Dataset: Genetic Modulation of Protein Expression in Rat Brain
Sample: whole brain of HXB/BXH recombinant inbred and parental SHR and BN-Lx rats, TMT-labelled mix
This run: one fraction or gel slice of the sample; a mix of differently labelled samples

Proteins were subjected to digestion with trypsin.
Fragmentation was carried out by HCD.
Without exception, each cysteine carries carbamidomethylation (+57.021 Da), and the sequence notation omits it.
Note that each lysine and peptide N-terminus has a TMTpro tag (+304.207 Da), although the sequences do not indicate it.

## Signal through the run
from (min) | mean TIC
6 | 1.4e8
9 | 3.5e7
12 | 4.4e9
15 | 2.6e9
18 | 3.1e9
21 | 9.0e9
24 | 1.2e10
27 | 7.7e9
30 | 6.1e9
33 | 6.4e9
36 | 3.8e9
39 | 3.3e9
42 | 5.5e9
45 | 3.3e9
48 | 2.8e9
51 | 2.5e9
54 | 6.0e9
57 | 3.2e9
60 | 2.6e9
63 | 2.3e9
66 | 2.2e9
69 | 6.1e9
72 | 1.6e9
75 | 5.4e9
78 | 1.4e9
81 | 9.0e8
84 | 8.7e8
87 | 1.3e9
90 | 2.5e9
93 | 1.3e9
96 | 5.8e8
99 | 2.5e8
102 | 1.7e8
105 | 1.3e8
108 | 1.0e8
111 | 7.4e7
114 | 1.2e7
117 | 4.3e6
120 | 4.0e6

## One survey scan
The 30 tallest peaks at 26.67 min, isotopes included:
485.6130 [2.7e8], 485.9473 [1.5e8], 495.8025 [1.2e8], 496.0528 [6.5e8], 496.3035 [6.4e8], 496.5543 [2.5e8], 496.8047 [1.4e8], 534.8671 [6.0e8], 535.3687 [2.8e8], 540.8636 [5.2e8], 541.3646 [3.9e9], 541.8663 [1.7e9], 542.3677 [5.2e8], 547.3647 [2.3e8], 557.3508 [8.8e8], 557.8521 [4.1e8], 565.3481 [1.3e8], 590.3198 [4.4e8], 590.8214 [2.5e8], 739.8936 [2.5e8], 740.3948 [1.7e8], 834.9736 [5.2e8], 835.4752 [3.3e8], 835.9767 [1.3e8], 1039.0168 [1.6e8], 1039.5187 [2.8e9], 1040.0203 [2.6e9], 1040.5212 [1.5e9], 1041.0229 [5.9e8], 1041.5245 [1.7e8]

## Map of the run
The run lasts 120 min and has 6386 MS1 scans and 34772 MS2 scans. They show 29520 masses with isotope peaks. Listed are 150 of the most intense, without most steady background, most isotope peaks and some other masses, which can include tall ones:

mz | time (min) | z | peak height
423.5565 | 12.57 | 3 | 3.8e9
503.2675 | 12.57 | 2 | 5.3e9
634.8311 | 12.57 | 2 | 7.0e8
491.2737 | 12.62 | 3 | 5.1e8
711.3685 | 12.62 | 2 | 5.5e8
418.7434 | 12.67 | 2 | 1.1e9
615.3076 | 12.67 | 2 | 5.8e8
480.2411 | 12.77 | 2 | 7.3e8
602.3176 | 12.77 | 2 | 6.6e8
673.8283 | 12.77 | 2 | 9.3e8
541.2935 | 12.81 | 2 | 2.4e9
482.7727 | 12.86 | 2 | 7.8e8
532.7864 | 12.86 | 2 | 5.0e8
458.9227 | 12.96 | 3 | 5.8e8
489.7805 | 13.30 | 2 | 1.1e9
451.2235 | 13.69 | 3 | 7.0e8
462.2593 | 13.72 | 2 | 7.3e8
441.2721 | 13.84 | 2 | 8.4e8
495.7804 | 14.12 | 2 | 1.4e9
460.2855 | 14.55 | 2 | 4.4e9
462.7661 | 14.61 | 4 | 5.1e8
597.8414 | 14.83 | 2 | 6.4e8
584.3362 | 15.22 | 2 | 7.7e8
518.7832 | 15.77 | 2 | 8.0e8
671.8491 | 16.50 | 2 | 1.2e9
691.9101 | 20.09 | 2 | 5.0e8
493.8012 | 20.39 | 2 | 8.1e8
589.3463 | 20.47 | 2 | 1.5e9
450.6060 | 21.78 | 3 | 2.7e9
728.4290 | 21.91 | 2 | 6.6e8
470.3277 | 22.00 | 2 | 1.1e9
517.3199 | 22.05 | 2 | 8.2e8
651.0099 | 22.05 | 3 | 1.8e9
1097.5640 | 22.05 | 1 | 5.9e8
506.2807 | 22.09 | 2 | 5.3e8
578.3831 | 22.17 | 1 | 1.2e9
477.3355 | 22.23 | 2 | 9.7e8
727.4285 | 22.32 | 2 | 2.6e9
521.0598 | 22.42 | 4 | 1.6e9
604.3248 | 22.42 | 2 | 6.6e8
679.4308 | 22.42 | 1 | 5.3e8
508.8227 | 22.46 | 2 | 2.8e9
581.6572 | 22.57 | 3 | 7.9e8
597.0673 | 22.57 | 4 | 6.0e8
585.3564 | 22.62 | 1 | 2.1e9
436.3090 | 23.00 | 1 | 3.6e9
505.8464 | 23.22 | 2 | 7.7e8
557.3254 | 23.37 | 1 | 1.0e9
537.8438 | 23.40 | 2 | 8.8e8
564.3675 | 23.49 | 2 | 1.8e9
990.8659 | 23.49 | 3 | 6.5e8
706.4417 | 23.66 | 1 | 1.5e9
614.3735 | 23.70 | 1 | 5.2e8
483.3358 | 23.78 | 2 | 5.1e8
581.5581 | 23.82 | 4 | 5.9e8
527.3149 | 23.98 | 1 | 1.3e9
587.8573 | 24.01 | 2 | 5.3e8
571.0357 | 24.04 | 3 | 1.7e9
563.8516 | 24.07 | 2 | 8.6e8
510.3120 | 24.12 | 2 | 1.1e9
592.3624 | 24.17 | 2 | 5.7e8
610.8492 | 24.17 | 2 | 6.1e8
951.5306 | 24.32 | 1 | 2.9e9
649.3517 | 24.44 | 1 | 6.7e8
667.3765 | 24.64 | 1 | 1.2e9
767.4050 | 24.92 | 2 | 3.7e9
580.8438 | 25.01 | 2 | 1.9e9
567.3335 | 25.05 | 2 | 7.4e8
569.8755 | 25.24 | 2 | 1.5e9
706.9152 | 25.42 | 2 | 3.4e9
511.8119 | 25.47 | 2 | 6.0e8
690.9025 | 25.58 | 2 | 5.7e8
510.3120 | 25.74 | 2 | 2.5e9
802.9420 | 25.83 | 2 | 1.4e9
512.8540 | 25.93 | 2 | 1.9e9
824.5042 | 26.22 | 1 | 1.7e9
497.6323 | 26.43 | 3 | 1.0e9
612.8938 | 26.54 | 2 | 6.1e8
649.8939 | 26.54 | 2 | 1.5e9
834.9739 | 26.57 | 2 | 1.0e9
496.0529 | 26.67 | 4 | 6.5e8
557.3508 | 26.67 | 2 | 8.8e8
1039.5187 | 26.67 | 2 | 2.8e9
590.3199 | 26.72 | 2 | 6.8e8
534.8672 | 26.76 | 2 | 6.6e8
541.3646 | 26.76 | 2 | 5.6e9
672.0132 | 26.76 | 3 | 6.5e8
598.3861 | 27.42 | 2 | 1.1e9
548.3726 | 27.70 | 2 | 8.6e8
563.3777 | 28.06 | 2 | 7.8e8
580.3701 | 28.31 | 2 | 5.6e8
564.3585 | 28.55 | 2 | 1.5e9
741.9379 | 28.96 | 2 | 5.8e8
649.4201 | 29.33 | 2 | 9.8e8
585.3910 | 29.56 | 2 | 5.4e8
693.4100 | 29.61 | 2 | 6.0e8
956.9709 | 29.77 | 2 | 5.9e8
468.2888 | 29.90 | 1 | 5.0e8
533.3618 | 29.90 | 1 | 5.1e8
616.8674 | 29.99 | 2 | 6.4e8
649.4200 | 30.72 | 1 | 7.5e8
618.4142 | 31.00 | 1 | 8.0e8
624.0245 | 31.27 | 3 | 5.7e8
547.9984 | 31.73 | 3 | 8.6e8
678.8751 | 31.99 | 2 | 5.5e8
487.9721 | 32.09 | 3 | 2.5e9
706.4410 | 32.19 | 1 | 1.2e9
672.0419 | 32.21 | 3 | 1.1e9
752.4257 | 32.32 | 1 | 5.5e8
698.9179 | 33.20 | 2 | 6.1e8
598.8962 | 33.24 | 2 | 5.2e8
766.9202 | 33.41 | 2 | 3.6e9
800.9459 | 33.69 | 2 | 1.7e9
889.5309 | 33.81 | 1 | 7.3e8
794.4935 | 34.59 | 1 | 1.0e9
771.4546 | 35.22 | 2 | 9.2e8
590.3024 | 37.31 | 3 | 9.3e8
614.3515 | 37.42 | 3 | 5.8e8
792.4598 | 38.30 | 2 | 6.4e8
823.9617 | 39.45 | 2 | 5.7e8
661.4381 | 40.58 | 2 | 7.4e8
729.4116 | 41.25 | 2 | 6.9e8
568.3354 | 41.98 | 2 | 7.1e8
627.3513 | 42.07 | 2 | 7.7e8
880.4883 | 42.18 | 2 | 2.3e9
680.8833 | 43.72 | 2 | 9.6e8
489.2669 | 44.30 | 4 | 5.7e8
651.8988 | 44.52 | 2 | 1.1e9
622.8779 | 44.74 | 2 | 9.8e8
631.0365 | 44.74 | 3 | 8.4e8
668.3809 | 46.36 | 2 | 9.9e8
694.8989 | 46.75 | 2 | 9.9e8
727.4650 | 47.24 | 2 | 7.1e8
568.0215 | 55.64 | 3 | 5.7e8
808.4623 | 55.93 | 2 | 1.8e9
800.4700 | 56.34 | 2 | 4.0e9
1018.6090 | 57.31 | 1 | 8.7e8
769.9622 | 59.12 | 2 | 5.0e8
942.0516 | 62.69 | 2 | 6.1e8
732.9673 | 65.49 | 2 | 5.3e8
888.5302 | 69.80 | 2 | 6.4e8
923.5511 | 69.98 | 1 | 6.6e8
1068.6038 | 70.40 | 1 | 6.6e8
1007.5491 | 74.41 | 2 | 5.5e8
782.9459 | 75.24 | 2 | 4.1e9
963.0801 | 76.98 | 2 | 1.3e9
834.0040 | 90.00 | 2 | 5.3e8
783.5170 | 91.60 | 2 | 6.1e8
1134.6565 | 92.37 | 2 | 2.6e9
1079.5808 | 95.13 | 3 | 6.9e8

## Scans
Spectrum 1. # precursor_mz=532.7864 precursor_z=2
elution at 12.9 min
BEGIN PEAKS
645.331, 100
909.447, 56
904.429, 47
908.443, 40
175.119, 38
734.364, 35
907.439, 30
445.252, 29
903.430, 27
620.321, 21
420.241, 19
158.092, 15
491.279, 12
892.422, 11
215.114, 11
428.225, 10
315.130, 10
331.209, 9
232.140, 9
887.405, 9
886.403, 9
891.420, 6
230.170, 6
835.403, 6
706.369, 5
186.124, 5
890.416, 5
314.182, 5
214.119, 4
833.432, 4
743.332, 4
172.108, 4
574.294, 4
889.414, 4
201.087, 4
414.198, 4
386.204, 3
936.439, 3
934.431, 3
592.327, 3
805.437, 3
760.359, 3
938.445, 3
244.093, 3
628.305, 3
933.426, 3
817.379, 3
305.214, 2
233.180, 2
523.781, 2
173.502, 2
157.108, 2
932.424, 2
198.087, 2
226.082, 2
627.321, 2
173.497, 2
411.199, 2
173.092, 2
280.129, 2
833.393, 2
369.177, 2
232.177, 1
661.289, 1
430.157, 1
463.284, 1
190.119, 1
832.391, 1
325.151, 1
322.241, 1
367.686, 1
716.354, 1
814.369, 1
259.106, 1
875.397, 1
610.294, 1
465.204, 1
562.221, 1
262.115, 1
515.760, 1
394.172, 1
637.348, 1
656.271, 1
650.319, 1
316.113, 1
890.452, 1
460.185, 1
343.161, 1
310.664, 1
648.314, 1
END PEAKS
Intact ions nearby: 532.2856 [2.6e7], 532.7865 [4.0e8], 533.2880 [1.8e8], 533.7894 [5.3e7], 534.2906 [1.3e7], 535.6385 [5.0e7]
Rank 1: DAENVGR
Certainty: confident, 99%
Peak identities: 157.108 = y1-H2O+ | 158.092 = y1-NH3+ | 173.092 = int AE-CO | 175.119 = y1+ | 186.124 = int NV-CO | 201.087 = int AE | 214.119 = int NV | 215.114 = y2-NH3+ | 226.082 = int EN-H2O | 232.140 = y2+ | 244.093 = int EN | 305.214 = cleaved tag | 314.182 = y3-NH3+ | 315.130 = int AEN | 325.151 = int ENV-H2O | 331.209 = y3+ | 343.161 = int ENV | 414.198 = int AENV | 420.241 = b1+ | 428.225 = y4-NH3+ | 445.252 = y4+ | 463.284 = a2+ | 491.279 = b2+ | 523.781 = precursor-H2O++ | 574.294 = y5+ | 592.327 = a3+ | 620.321 = b3+ | 627.321 = y6-H2O+ | 628.305 = y6-NH3+ | 645.331 = y6+ | 706.369 = a4+ | 716.354 = b4-H2O+ | 734.364 = b4+ | 805.437 = a5+ | 833.432 = b5+ | 890.452 = b6+

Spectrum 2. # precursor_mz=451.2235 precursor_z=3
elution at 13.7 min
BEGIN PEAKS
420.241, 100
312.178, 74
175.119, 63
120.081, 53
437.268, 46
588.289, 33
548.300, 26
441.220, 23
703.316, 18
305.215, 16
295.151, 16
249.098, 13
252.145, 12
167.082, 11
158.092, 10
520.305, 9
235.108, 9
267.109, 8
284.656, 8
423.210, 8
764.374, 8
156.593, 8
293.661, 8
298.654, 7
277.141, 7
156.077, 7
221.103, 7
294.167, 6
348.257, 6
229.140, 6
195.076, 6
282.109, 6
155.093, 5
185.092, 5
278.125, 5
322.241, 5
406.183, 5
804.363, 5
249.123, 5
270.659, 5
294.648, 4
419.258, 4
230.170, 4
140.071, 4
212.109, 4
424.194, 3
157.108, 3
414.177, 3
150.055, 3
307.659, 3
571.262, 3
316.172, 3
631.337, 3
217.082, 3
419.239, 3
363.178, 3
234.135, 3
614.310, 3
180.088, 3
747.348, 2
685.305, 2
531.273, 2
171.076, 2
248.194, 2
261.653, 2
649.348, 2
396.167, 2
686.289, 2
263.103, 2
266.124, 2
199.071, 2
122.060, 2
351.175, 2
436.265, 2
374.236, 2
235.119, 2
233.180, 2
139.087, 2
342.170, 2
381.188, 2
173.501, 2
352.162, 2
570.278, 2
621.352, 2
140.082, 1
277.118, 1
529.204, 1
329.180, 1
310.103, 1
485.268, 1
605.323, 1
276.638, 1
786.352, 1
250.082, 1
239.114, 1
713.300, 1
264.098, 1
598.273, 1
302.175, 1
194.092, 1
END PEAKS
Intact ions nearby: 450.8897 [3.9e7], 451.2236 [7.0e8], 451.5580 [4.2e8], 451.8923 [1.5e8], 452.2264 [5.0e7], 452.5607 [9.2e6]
Rank 1: DQTDFEHR
Certainty: confident, 99%
Peak identities: 120.081 = F immonium | 156.593 = y2++ | 157.108 = y1-H2O+ | 158.092 = y1-NH3+ | 175.119 = y1+ | 199.071 = int TD-H2O | 212.109 = y3-H2O++ | 217.082 = int TD | 235.108 = y5+++ | 239.114 = int EH-CO | 249.098 = int EH-H2O | 249.123 = int FE-CO | 263.103 = int DF | 267.109 = int EH | 277.118 = int FE | 294.167 = y2-H2O+ | 294.648 = y4++ | 295.151 = y2-NH3+ | 305.215 = cleaved tag | 312.178 = y2+ | 352.162 = y5++ | 396.167 = int FEH-H2O | 414.177 = int FEH | 420.241 = b1+ | 423.210 = y3-H2O+ | 424.194 = y3-NH3+ | 441.220 = y3+ | 520.305 = a2+ | 529.204 = int DFEH | 531.273 = b2-NH3+ | 548.300 = b2+ | 570.278 = y4-H2O+ | 571.262 = y4-NH3+ | 588.289 = y4+ | 621.352 = a3+ | 631.337 = b3-H2O+ | 649.348 = b3+ | 685.305 = y5-H2O+ | 686.289 = y5-NH3+ | 703.316 = y5+ | 747.348 = b4-NH3+ | 764.374 = b4+ | 786.352 = y6-H2O+ | 804.363 = y6+

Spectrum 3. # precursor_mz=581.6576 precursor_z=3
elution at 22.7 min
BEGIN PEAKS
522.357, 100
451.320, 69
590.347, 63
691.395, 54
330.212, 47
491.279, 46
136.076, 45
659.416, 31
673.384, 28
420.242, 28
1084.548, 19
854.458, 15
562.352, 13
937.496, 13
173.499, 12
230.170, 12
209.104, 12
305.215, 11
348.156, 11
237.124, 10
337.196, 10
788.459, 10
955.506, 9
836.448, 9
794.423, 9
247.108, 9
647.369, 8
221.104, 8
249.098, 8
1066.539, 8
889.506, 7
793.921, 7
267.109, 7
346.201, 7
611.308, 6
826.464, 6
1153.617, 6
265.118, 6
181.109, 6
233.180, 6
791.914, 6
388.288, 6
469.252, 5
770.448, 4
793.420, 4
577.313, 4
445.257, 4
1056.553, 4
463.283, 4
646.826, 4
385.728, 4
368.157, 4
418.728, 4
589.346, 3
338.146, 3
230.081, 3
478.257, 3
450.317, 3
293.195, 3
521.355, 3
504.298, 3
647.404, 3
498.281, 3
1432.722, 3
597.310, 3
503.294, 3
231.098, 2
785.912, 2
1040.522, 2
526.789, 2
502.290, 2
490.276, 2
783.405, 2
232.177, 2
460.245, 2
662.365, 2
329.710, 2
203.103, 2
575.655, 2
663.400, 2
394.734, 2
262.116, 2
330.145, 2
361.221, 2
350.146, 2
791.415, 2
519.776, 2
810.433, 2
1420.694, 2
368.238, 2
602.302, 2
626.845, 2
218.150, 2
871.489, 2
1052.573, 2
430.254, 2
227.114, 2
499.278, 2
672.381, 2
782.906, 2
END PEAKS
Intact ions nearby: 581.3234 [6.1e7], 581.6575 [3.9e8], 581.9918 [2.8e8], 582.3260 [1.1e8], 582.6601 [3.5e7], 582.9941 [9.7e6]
Rank 1: DAVTYTEHAK
Certainty: confident, 99%
Peak identities: 136.076 = Y immonium | 181.109 = int HA-CO | 203.103 = int TE-CO | 209.104 = int HA | 231.098 = int TE | 237.124 = int TY-CO | 247.108 = int TY-H2O | 249.098 = int EH-H2O | 265.118 = int TY | 267.109 = int EH | 305.215 = cleaved tag | 330.212 = y3++ | 338.146 = int EHA | 350.146 = int TEH-H2O | 368.157 = int TEH | 385.728 = y4-H2O++ | 394.734 = y4++ | 420.242 = b1+ | 445.257 = y5++ | 451.320 = y1+ | 463.283 = a2+ | 491.279 = b2+ | 522.357 = y2+ | 526.789 = y6++ | 562.352 = a3+ | 575.655 = precursor-H2O+++ | 577.313 = y7++ | 590.347 = b3+ | 602.302 = b8-H2O++ | 611.308 = b8++ | 626.845 = y8++ | 646.826 = b9++ | 659.416 = y3+ | 662.365 = y9++ | 663.400 = a4+ | 673.384 = b4-H2O+ | 691.395 = b4+ | 770.448 = y4-H2O+ | 788.459 = y4+ | 826.464 = a5+ | 836.448 = b5-H2O+ | 854.458 = b5+ | 871.489 = y5-H2O+ | 889.506 = y5+ | 937.496 = b6-H2O+ | 955.506 = b6+ | 1052.573 = y6+ | 1056.553 = a7+ | 1066.539 = b7-H2O+ | 1084.548 = b7+ | 1153.617 = y7+

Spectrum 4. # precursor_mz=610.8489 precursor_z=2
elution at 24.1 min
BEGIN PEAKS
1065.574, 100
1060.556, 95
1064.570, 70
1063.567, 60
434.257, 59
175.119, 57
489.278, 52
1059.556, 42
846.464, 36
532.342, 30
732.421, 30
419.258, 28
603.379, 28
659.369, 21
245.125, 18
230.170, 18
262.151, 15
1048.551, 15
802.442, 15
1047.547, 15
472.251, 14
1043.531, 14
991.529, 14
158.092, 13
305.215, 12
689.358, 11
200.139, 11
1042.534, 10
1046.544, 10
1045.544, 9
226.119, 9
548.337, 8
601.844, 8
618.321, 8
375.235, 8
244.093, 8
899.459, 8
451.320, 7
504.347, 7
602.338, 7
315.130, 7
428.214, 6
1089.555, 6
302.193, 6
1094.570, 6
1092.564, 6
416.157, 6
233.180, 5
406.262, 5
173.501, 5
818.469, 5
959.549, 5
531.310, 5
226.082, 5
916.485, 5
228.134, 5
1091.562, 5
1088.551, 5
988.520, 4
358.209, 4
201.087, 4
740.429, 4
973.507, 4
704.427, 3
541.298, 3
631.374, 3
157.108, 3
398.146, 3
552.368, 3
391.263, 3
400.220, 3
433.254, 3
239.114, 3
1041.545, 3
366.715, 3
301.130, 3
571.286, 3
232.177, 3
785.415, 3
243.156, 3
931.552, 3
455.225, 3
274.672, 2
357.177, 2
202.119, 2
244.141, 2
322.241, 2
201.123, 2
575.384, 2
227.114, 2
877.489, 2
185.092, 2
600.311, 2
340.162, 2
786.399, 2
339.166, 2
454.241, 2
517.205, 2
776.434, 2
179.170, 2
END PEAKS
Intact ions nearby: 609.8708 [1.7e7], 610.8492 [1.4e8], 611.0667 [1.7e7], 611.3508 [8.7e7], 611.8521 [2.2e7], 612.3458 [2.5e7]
Rank 1: NLAENISR
Certainty: confident, 99%
Peak identities: 157.108 = y1-H2O+ | 158.092 = y1-NH3+ | 175.119 = y1+ | 244.141 = y2-H2O+ | 245.125 = y2-NH3+ | 262.151 = y2+ | 305.215 = cleaved tag | 315.130 = int AEN | 339.166 = int ENI-H2O | 357.177 = int ENI | 358.209 = y3-NH3+ | 375.235 = y3+ | 391.263 = a1+ | 419.258 = b1+ | 428.214 = int LAEN | 472.251 = y4-NH3+ | 489.278 = y4+ | 504.347 = a2+ | 532.342 = b2+ | 575.384 = a3+ | 600.311 = y5-H2O+ | 601.844 = precursor-H2O++ | 602.338 = precursor-NH3++ | 603.379 = b3+ | 618.321 = y5+ | 689.358 = y6+ | 704.427 = a4+ | 732.421 = b4+ | 785.415 = y7-NH3+ | 802.442 = y7+ | 818.469 = a5+ | 846.464 = b5+ | 931.552 = a6+ | 959.549 = b6+

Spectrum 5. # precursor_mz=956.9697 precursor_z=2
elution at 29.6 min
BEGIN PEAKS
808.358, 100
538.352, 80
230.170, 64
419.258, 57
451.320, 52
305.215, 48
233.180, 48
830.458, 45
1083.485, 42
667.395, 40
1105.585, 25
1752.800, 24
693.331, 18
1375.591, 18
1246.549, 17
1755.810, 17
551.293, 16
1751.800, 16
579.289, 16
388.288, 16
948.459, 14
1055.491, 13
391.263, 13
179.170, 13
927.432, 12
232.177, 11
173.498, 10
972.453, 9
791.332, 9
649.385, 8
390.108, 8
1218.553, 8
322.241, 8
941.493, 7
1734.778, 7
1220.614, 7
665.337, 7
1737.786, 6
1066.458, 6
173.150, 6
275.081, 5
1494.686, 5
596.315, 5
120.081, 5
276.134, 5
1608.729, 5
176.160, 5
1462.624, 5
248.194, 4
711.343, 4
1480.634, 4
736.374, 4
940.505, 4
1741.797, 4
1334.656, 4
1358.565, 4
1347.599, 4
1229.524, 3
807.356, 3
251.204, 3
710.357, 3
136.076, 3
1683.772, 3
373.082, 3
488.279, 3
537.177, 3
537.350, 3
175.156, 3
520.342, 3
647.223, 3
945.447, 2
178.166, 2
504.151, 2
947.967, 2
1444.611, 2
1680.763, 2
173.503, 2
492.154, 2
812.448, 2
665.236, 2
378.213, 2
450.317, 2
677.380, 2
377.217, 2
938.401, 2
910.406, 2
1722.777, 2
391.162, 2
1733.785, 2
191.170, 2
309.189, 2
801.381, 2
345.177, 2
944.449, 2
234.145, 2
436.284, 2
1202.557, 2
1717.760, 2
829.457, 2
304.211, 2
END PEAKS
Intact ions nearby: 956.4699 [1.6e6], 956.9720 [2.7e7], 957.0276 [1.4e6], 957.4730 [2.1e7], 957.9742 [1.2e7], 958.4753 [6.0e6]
Rank 1: NCNDFQYESK
Certainty: confident, 99%
Peak identities: 120.081 = F immonium | 136.076 = Y immonium | 275.081 = int CN | 276.134 = int FQ | 305.215 = cleaved tag | 390.108 = int CND | 391.162 = int DFQ | 391.263 = a1+ | 419.258 = b1+ | 451.320 = y1+ | 520.342 = y2-H2O+ | 537.177 = int CNDF | 538.352 = y2+ | 551.293 = a2+ | 579.289 = b2+ | 649.385 = y3-H2O+ | 665.337 = a3+ | 667.395 = y3+ | 693.331 = b3+ | 791.332 = b4-NH3+ | 808.358 = b4+ | 812.448 = y4-H2O+ | 830.458 = y4+ | 938.401 = b5-NH3+ | 940.505 = y5-H2O+ | 941.493 = y5-NH3+ | 947.967 = precursor-H2O++ | 948.459 = precursor-NH3++ | 1055.491 = a6+ | 1066.458 = b6-NH3+ | 1083.485 = b6+ | 1105.585 = y6+ | 1218.553 = a7+ | 1220.614 = y7+ | 1229.524 = b7-NH3+ | 1246.549 = b7+ | 1334.656 = y8+ | 1347.599 = a8+ | 1358.565 = b8-NH3+ | 1375.591 = b8+ | 1444.611 = b9-H2O+ | 1462.624 = b9+ | 1494.686 = y9+

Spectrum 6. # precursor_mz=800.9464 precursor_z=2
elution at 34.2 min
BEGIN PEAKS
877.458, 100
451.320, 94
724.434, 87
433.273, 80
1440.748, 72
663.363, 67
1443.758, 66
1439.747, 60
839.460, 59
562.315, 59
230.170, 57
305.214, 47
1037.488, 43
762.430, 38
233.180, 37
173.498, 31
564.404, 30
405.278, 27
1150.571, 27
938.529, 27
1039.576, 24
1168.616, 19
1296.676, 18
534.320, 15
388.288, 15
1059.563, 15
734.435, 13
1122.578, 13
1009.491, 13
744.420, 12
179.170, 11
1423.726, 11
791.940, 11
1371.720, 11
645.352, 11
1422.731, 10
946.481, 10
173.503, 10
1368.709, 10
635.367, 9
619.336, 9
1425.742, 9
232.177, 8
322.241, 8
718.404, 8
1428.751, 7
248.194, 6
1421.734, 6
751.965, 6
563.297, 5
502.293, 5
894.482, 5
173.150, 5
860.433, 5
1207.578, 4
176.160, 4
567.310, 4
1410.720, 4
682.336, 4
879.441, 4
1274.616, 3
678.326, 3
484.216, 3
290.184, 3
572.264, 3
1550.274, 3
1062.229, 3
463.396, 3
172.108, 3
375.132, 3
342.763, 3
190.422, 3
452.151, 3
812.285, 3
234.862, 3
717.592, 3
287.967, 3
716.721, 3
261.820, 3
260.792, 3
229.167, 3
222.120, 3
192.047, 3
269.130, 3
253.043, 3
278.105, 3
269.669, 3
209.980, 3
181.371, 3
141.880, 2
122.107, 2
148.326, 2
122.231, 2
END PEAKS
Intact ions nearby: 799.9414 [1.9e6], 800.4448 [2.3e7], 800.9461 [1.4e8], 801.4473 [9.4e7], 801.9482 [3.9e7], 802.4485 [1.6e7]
Rank 1: QETVDCLK
Certainty: confident, 99%
Peak identities: 305.214 = cleaved tag | 375.132 = int VDC | 405.278 = a1+ | 433.273 = b1+ | 451.320 = y1+ | 534.320 = a2+ | 562.315 = b2+ | 564.404 = y2+ | 635.367 = a3+ | 645.352 = b3-H2O+ | 663.363 = b3+ | 724.434 = y3+ | 734.435 = a4+ | 744.420 = b4-H2O+ | 762.430 = b4+ | 791.940 = precursor-H2O++ | 839.460 = y4+ | 860.433 = b5-NH3+ | 877.458 = b5+ | 938.529 = y5+ | 1009.491 = a6+ | 1037.488 = b6+ | 1039.576 = y6+ | 1122.578 = a7+ | 1150.571 = b7+ | 1168.616 = y7+

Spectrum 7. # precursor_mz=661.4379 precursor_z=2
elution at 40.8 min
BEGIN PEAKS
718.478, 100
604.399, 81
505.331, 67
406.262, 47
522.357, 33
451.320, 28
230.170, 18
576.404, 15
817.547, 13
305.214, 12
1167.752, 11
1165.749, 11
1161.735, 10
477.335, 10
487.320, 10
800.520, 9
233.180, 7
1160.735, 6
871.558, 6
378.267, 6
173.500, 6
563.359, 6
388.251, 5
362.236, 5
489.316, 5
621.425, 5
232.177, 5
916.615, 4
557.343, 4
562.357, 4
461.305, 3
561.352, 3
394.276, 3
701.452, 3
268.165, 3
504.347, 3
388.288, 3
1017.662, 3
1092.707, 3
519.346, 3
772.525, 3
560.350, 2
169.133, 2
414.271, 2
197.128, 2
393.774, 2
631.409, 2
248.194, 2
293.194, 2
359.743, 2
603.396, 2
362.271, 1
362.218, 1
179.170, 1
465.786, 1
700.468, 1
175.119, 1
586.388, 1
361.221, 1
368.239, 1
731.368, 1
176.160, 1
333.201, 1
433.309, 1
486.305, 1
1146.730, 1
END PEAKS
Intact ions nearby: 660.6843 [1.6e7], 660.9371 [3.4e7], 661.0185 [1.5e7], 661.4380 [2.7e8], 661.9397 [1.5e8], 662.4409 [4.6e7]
Rank 1: TVVPVAK
Certainty: confident, 99%
Peak identities: 169.133 = int VP-CO | 197.128 = int VP | 268.165 = int PVA | 305.214 = cleaved tag | 359.743 = y4++ | 378.267 = a1+ | 406.262 = b1+ | 433.309 = y1-H2O+ | 451.320 = y1+ | 477.335 = a2+ | 487.320 = b2-H2O+ | 504.347 = y2-H2O+ | 505.331 = b2+ | 522.357 = y2+ | 576.404 = a3+ | 586.388 = b3-H2O+ | 604.399 = b3+ | 621.425 = y3+ | 700.468 = y4-H2O+ | 701.452 = b4+ | 718.478 = y4+ | 772.525 = a5+ | 800.520 = b5+ | 817.547 = y5+ | 871.558 = b6+ | 916.615 = y6+

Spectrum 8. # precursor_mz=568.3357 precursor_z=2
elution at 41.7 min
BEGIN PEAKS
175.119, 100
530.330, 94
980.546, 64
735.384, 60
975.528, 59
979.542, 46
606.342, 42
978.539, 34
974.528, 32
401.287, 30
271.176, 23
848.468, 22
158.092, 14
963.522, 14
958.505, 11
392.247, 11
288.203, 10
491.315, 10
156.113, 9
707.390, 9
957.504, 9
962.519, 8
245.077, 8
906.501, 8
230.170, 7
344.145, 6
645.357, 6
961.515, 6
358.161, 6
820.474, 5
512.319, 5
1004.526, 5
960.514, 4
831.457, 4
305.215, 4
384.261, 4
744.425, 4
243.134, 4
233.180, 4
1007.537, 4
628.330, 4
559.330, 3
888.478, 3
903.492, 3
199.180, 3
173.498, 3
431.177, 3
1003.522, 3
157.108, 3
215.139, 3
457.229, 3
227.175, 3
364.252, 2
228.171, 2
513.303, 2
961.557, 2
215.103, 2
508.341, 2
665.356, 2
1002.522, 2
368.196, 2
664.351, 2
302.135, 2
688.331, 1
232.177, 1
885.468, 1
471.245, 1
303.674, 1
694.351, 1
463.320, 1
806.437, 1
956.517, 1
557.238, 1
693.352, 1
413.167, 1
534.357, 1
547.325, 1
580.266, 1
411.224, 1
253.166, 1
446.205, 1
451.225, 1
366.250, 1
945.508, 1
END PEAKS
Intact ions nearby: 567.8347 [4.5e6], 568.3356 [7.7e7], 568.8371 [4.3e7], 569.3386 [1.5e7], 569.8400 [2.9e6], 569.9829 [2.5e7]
Rank 1: SVDEILR
Certainty: confident, 99%
Peak identities: 157.108 = y1-H2O+ | 158.092 = y1-NH3+ | 175.119 = y1+ | 199.180 = int IL-CO | 215.103 = int VD | 215.139 = int EI-CO | 227.175 = int IL | 243.134 = int EI | 245.077 = int DE | 271.176 = y2-NH3+ | 288.203 = y2+ | 305.215 = cleaved tag | 344.145 = int VDE | 358.161 = int DEI | 364.252 = a1+ | 384.261 = y3-NH3+ | 392.247 = b1+ | 401.287 = y3+ | 457.229 = int VDEI | 463.320 = a2+ | 471.245 = int DEIL | 491.315 = b2+ | 512.319 = y4-H2O+ | 513.303 = y4-NH3+ | 530.330 = y4+ | 559.330 = precursor-H2O++ | 606.342 = b3+ | 628.330 = y5-NH3+ | 645.357 = y5+ | 707.390 = a4+ | 735.384 = b4+ | 744.425 = y6+ | 820.474 = a5+ | 848.468 = b5+ | 961.557 = b6+

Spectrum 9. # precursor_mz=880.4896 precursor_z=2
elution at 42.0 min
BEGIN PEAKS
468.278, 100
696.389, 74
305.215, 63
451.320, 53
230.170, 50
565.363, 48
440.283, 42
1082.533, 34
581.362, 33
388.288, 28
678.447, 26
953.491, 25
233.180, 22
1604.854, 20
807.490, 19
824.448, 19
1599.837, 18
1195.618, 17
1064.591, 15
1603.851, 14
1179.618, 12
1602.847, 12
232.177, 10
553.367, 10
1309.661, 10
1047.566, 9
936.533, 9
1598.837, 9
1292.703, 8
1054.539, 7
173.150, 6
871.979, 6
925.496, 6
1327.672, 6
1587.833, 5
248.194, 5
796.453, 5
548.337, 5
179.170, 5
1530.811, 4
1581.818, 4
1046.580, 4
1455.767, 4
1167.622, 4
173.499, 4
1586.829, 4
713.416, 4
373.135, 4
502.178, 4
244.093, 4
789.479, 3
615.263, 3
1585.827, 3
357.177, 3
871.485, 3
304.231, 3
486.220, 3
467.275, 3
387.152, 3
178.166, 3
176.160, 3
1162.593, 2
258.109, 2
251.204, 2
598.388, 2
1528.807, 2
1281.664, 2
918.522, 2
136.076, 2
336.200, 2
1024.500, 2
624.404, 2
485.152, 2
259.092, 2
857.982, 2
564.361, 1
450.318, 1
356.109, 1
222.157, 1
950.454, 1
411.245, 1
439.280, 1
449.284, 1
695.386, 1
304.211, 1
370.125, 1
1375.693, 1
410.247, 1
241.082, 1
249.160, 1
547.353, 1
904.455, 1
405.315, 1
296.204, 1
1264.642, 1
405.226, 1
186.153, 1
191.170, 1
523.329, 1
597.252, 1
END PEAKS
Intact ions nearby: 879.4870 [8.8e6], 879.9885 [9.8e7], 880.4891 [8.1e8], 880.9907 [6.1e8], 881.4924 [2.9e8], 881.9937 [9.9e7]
Rank 1: YIDQEELNK
Certainty: confident, 99%
Peak identities: 136.076 = Y immonium | 241.082 = int EE-H2O | 244.093 = int DQ | 258.109 = int QE | 259.092 = int EE | 305.215 = cleaved tag | 357.177 = int IDQ | 373.135 = int DQE | 387.152 = int QEE | 440.283 = a1+ | 451.320 = y1+ | 468.278 = b1+ | 486.220 = int IDQE | 502.178 = int DQEE | 547.353 = y2-H2O+ | 548.337 = y2-NH3+ | 553.367 = a2+ | 565.363 = y2+ | 581.362 = b2+ | 678.447 = y3+ | 696.389 = b3+ | 789.479 = y4-H2O+ | 796.453 = a4+ | 807.490 = y4+ | 824.448 = b4+ | 871.485 = precursor-H2O++ | 871.979 = precursor-NH3++ | 918.522 = y5-H2O+ | 925.496 = a5+ | 936.533 = y5+ | 953.491 = b5+ | 1046.580 = y6-H2O+ | 1047.566 = y6-NH3+ | 1054.539 = a6+ | 1064.591 = y6+ | 1082.533 = b6+ | 1162.593 = y7-NH3+ | 1167.622 = a7+ | 1179.618 = y7+ | 1195.618 = b7+ | 1281.664 = a8+ | 1292.703 = y8+ | 1309.661 = b8+

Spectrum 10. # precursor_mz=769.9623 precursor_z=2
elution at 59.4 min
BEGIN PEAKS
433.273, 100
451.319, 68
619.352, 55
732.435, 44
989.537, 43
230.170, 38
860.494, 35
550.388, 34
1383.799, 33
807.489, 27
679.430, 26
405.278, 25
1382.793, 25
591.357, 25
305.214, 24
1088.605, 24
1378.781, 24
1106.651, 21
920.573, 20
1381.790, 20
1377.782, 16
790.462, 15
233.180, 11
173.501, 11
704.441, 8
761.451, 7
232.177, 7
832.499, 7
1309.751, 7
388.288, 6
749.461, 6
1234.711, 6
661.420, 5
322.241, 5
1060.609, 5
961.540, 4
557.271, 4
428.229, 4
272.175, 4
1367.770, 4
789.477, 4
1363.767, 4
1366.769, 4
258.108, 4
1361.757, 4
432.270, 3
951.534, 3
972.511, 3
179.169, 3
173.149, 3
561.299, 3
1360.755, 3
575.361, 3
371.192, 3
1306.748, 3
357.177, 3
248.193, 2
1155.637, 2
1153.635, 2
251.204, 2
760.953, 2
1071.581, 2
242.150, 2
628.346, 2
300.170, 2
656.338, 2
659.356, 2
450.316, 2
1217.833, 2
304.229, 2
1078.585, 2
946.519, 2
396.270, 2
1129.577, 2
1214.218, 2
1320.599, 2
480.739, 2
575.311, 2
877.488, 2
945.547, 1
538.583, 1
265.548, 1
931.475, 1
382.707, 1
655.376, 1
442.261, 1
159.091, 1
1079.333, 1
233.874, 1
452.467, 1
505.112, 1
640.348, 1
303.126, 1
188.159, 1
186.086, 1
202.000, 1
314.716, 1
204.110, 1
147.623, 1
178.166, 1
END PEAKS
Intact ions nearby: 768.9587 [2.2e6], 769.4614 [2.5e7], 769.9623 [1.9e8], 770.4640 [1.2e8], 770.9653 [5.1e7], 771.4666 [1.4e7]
Rank 1: QWLQEVK
Certainty: confident, 99%
Peak identities: 159.091 = W immonium | 242.150 = int LQ | 258.108 = int QE | 272.175 = int WL-CO | 300.170 = int WL | 305.214 = cleaved tag | 357.177 = int QEV | 371.192 = int LQE | 405.278 = a1+ | 428.229 = int WLQ | 433.273 = b1+ | 451.319 = y1+ | 550.388 = y2+ | 557.271 = int WLQE | 591.357 = a2+ | 619.352 = b2+ | 661.420 = y3-H2O+ | 679.430 = y3+ | 704.441 = a3+ | 732.435 = b3+ | 760.953 = precursor-H2O++ | 761.451 = precursor-NH3++ | 789.477 = y4-H2O+ | 790.462 = y4-NH3+ | 807.489 = y4+ | 832.499 = a4+ | 860.494 = b4+ | 920.573 = y5+ | 961.540 = a5+ | 972.511 = b5-NH3+ | 989.537 = b5+ | 1060.609 = a6+ | 1071.581 = b6-NH3+ | 1088.605 = b6+ | 1106.651 = y6+

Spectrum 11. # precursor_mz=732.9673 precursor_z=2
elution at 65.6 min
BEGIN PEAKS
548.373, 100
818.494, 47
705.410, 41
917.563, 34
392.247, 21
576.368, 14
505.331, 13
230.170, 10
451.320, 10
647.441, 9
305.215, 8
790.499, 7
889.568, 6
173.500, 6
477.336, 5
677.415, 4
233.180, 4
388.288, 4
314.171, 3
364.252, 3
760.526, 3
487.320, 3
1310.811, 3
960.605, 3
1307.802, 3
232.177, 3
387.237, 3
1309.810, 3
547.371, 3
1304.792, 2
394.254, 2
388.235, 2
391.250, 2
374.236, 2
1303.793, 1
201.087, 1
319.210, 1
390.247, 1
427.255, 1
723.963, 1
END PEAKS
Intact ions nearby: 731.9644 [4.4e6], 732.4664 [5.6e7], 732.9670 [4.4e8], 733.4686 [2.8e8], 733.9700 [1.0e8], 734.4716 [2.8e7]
Rank 1: SIAELVPK
Certainty: confident, 99%
Peak identities: 201.087 = int AE | 305.215 = cleaved tag | 314.171 = int IAE | 364.252 = a1+ | 392.247 = b1+ | 427.255 = int IAEL | 451.320 = y1+ | 477.336 = a2+ | 487.320 = b2-H2O+ | 505.331 = b2+ | 548.373 = y2+ | 576.368 = b3+ | 647.441 = y3+ | 677.415 = a4+ | 705.410 = b4+ | 723.963 = precursor-H2O++ | 760.526 = y4+ | 790.499 = a5+ | 818.494 = b5+ | 889.568 = y5+ | 917.563 = b6+ | 960.605 = y6+

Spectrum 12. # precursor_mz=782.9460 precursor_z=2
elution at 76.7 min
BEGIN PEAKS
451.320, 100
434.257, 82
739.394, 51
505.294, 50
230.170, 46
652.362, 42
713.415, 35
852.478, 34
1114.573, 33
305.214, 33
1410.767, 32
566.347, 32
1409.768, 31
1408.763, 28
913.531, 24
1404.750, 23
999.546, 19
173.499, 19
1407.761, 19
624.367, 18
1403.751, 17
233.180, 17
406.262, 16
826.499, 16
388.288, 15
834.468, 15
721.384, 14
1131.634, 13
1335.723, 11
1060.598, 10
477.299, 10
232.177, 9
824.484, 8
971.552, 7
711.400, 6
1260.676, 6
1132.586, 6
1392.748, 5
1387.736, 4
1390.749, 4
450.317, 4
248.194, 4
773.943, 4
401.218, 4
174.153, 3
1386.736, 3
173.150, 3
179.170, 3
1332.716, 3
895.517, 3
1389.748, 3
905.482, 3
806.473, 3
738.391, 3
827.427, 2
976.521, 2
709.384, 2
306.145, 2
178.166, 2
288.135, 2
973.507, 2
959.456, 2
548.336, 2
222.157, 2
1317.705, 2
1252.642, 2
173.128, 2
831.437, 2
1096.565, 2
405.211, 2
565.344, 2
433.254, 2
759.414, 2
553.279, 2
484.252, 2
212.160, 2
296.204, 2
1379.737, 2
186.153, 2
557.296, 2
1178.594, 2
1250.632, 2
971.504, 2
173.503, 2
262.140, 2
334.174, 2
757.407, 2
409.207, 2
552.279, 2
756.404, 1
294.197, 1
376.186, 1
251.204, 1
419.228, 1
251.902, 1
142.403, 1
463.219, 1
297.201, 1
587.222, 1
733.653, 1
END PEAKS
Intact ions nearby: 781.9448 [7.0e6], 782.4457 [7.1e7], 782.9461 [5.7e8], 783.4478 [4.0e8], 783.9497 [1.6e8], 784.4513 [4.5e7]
Rank 1: EAFSLFDK
Certainty: confident, 99%
Peak identities: 288.135 = int AFS-H2O | 305.214 = cleaved tag | 306.145 = int AFS | 376.186 = int LFD | 406.262 = a1+ | 419.228 = int AFSL | 434.257 = b1+ | 451.320 = y1+ | 463.219 = int SLFD | 477.299 = a2+ | 505.294 = b2+ | 548.336 = y2-H2O+ | 566.347 = y2+ | 624.367 = a3+ | 652.362 = b3+ | 711.400 = a4+ | 713.415 = y3+ | 721.384 = b4-H2O+ | 739.394 = b4+ | 773.943 = precursor-H2O++ | 824.484 = a5+ | 826.499 = y4+ | 834.468 = b5-H2O+ | 852.478 = b5+ | 895.517 = y5-H2O+ | 913.531 = y5+ | 971.552 = a6+ | 999.546 = b6+ | 1060.598 = y6+ | 1096.565 = b7-H2O+ | 1114.573 = b7+ | 1131.634 = y7+

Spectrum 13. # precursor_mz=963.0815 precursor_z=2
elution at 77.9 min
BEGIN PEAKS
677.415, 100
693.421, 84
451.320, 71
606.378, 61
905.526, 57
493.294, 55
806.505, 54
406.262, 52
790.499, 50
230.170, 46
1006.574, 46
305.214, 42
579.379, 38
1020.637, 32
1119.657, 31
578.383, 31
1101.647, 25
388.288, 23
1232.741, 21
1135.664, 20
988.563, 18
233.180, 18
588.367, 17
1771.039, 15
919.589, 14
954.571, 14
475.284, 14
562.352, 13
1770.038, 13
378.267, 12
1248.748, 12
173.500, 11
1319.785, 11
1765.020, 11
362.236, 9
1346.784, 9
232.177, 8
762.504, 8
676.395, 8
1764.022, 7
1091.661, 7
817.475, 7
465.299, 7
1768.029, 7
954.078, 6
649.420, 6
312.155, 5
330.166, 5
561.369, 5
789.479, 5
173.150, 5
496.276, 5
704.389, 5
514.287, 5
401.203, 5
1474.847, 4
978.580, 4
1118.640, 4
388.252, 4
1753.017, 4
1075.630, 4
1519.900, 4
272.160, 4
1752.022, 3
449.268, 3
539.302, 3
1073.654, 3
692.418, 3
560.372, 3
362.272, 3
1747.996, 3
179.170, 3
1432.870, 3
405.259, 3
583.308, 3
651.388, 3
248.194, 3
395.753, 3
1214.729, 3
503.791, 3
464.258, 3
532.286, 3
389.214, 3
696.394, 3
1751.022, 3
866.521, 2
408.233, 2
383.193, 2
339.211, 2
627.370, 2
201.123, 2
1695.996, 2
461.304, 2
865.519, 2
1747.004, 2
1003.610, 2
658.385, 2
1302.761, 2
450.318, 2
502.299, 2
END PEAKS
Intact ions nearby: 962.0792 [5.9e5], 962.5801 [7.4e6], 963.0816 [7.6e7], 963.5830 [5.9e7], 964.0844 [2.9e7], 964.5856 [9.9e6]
Rank 1: TSIAIDTIINQK
Certainty: confident, 99%
Peak identities: 201.123 = int SI | 272.160 = int SIA | 305.214 = cleaved tag | 312.155 = int IDT-H2O | 330.166 = int IDT | 378.267 = a1+ | 401.203 = int AIDT | 406.262 = b1+ | 451.320 = y1+ | 465.299 = a2+ | 475.284 = b2-H2O+ | 493.294 = b2+ | 561.369 = y2-H2O+ | 562.352 = y2-NH3+ | 578.383 = a3+ | 579.379 = y2+ | 588.367 = b3-H2O+ | 606.378 = b3+ | 649.420 = a4+ | 651.388 = y9-H2O++ | 676.395 = y3-NH3+ | 677.415 = b4+ | 693.421 = y3+ | 762.504 = a5+ | 789.479 = y4-NH3+ | 790.499 = b5+ | 806.505 = y4+ | 905.526 = b6+ | 919.589 = y5+ | 954.078 = precursor-H2O++ | 954.571 = precursor-NH3++ | 978.580 = a7+ | 988.563 = b7-H2O+ | 1003.610 = y6-NH3+ | 1006.574 = b7+ | 1020.637 = y6+ | 1091.661 = a8+ | 1101.647 = b8-H2O+ | 1118.640 = y7-NH3+ | 1119.657 = b8+ | 1135.664 = y7+ | 1214.729 = b9-H2O+ | 1232.741 = b9+ | 1248.748 = y8+ | 1302.761 = y9-NH3+ | 1319.785 = y9+ | 1346.784 = b10+ | 1432.870 = y10+ | 1474.847 = b11+ | 1519.900 = y11+

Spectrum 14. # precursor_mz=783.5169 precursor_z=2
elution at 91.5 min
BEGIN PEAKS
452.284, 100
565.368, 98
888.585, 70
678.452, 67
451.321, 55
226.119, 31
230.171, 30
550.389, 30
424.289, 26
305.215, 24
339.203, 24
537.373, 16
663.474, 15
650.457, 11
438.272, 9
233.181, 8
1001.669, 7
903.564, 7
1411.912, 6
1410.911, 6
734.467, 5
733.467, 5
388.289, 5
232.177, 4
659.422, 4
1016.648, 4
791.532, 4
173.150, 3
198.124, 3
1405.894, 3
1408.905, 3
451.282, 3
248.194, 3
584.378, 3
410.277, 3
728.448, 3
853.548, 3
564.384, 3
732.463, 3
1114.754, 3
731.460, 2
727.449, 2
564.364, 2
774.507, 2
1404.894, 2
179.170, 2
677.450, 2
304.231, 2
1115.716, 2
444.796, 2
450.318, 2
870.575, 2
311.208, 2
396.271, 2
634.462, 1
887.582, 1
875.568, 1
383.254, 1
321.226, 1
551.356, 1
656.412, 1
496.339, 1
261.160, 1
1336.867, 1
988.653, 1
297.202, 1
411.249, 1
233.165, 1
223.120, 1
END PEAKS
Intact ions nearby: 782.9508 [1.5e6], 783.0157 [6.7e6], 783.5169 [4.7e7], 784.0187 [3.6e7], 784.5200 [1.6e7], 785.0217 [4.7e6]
Rank 1: FIIPQIVK
Certainty: confident, 99%
Peak identities: 198.124 = int PQ-CO | 226.119 = int PQ | 305.215 = cleaved tag | 339.203 = int IPQ | 396.271 = y4++ | 424.289 = a1+ | 438.272 = int PQIV | 444.796 = y5++ | 451.321 = y1+ | 452.284 = b1+ | 537.373 = a2+ | 550.389 = y2+ | 565.368 = b2+ | 650.457 = a3+ | 663.474 = y3+ | 678.452 = b3+ | 774.507 = precursor-H2O++ | 791.532 = y4+ | 875.568 = a5+ | 888.585 = y5+ | 903.564 = b5+ | 988.653 = a6+ | 1001.669 = y6+ | 1016.648 = b6+ | 1114.754 = y7+ | 1115.716 = b7+

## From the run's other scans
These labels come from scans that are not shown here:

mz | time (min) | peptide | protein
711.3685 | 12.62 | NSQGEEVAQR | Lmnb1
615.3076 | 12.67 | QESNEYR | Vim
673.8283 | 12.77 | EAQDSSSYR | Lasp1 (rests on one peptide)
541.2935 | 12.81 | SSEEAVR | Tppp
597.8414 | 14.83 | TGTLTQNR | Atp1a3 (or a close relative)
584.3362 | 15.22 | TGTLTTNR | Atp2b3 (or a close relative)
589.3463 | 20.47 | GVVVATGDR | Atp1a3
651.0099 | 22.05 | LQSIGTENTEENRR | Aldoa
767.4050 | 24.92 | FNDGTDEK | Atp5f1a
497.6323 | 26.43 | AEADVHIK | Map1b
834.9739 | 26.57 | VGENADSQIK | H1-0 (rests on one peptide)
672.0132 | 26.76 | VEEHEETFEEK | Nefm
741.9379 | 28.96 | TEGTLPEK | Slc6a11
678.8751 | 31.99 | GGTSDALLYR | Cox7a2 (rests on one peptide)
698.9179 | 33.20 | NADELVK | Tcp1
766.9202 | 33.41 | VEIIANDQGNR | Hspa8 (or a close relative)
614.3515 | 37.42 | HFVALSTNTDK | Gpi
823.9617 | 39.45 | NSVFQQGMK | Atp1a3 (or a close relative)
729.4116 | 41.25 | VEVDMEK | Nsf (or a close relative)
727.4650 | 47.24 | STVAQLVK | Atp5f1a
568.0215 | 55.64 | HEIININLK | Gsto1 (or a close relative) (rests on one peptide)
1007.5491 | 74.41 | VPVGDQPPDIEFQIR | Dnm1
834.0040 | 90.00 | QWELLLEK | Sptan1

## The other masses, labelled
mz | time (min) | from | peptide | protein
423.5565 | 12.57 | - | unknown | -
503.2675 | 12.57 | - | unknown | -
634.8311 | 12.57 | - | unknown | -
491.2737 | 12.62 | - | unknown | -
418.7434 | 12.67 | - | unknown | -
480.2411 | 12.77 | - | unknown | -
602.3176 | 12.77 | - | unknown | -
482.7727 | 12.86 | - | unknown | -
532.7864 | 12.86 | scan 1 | DAENVGR | a variant or close relative of Cadps
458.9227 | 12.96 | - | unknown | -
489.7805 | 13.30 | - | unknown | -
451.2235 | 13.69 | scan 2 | DQTDFEHR | Pfkm
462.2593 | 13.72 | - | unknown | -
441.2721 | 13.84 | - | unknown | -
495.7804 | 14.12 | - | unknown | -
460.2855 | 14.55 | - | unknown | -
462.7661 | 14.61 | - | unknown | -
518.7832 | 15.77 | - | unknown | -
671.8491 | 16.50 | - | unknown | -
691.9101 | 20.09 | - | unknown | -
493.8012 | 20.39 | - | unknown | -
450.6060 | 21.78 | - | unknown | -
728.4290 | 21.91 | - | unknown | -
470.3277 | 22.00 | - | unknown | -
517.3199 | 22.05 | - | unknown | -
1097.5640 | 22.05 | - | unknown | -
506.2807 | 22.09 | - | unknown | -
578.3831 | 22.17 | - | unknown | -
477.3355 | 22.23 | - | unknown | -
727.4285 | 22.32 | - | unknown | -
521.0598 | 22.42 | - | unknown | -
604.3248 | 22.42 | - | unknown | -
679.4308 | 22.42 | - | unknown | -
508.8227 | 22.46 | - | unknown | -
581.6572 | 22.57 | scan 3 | DAVTYTEHAK | H4c2
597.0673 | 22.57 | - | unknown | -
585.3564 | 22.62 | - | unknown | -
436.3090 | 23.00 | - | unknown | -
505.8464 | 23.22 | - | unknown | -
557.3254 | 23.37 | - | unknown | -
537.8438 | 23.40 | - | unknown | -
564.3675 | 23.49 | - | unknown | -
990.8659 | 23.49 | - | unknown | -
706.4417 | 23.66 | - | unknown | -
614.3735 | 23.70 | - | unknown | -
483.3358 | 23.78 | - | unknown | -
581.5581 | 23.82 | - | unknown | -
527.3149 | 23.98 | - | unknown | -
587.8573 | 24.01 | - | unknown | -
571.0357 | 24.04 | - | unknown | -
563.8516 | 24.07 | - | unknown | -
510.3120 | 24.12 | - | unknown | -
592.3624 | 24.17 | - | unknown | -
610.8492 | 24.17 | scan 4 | NLAENISR | Pygm (or a close relative)
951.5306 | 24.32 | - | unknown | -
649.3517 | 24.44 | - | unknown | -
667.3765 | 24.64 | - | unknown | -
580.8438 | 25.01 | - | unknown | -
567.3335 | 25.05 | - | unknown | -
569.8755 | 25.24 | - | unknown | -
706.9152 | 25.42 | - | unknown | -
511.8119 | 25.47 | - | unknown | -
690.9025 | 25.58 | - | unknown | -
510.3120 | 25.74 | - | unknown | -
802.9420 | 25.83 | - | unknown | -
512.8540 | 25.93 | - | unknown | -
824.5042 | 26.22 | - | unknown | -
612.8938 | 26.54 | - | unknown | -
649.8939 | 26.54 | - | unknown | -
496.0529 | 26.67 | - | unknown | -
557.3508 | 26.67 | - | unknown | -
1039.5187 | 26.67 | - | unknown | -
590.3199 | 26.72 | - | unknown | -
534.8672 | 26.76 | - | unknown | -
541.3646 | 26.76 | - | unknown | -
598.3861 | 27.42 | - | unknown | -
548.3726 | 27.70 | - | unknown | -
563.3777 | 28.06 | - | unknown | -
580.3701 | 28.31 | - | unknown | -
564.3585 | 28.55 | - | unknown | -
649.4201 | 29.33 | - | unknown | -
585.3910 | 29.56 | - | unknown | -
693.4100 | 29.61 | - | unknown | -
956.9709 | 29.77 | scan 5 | NCNDFQYESK | Ywhah
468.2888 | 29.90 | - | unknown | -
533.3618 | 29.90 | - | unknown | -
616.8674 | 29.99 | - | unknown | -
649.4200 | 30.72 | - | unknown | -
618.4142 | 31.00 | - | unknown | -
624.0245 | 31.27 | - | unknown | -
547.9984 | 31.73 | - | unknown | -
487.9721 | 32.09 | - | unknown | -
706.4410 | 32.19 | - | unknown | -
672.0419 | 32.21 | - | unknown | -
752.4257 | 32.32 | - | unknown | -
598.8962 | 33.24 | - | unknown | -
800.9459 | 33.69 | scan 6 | QETVDCLK | Camk2a (or a close relative)
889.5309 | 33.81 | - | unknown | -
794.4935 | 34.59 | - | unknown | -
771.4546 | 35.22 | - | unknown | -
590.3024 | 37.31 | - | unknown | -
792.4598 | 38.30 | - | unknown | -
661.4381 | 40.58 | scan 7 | TVVPVAK | Crym
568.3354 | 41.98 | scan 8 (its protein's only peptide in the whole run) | SVDEILR | Prdx1 (rests on one peptide)
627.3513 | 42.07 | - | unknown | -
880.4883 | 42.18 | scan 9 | YIDQEELNK | Hsp90ab1 (or a close relative)
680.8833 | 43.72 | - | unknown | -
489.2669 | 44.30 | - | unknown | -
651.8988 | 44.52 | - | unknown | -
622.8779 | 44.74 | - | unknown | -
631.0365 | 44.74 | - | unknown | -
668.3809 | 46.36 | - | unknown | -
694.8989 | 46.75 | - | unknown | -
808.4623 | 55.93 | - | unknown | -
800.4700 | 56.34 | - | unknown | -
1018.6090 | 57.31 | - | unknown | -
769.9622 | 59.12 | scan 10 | QWLQEVK | Got2
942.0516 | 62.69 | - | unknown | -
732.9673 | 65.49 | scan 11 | SIAELVPK | Atp6v0d1
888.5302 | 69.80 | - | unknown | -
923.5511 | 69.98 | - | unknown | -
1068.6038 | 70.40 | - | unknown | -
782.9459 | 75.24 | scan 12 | EAFSLFDK | Calm1 (or a close relative)
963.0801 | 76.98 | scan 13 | TSIAIDTIINQK | Atp5f1a
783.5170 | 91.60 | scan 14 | FIIPQIVK | Ldhb
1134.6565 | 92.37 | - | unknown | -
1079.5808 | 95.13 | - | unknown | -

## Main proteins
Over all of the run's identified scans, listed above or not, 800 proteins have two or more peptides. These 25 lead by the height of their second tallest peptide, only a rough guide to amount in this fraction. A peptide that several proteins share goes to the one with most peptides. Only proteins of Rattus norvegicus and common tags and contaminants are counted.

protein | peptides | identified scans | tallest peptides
ATP synthase F(1) complex subunit alpha, mitochondrial (Atp5f1a, P15999) | 6 | 297 | 3.7e9 1.3e9 7.1e8
Sodium/potassium-transporting ATPase subunit alpha-3 (Atp1a3, P06687) | 6 | 35 | 1.5e9 6.4e8 5.7e8
14-3-3 protein eta (Ywhah, P68511) | 2 | 11 | 5.9e8 4.3e8
MICOS complex subunit MIC60 (Immt, A0A8I6A9C1) | 7 | 21 | 4.1e8 4.0e8 7.4e7
Guanine nucleotide-binding protein G(o) subunit alpha (Gnao1, P59215) | 4 | 116 | 2.0e9 3.7e8 4.1e7
Dynamin-1 (Dnm1, P21575) | 6 | 44 | 5.5e8 3.6e8 2.1e7
Microtubule-associated protein 1B (Map1b, P15205) | 9 | 24 | 1.0e9 3.4e8 4.8e7
Microtubule-associated protein 1A (Map1a, P34926) | 9 | 21 | 4.9e8 3.3e8 2.7e8
Aspartate aminotransferase, mitochondrial (Got2, P00507) | 5 | 14 | 5.0e8 2.8e8 1.1e7
Creatine kinase B-type (Ckb, P07335) | 5 | 189 | 3.0e8 2.2e8 1.0e8
Cytoplasmic dynein 1 heavy chain 1 (Dync1h1, P38650) | 13 | 86 | 2.4e8 2.1e8 6.8e7
Glucose-6-phosphate isomerase (Gpi, Q6P6V0) | 3 | 35 | 5.8e8 2.1e8 6.3e7
Vesicle-fusing ATPase (Nsf, Q9QUL6) | 5 | 35 | 6.9e8 2.0e8 2.9e7
Spectrin beta chain (Sptbn1, A6JQC5) | 19 | 47 | 2.8e8 1.9e8 1.5e8
Spectrin beta chain, non-erythrocytic 2 (Sptbn2, Q9QWN8) | 8 | 32 | 2.6e8 1.7e8 5.8e7
Heat shock protein HSP 90-beta (Hsp90ab1, P34058) | 5 | 30 | 2.3e9 1.7e8 1.6e8
Synaptojanin-1 (Synj1, Q62910) | 8 | 20 | 2.9e8 1.7e8 2.5e7
Neural cell adhesion molecule 1 (Ncam1, A0A8I6ACD2) | 5 | 11 | 2.5e8 1.7e8 1.0e8
Large ribosomal subunit protein uL3 (Rpl3, P21531) | 2 | 3 | 4.0e8 1.7e8
14-3-3 protein epsilon (Ywhae, P62260) | 7 | 67 | 3.2e8 1.6e8 4.8e7
Dihydropyrimidinase-related protein 2 (Dpysl2, P47942) | 6 | 24 | 2.1e9 1.6e8 9.2e6
Neurofilament medium polypeptide (Nefm, P12839) | 6 | 15 | 6.5e8 1.6e8 6.7e6
Alpha-enolase (Eno1, P04764) | 5 | 12 | 1.8e8 1.6e8 4.7e7
Serine/threonine-protein phosphatase 2A 55 kDa regulatory subunit B alpha isoform (Ppp2r2a, P36876) | 4 | 11 | 2.6e8 1.6e8 1.2e7
Alpha-adducin (Add1, Q63028) | 3 | 10 | 2.5e8 1.6e8 1.3e8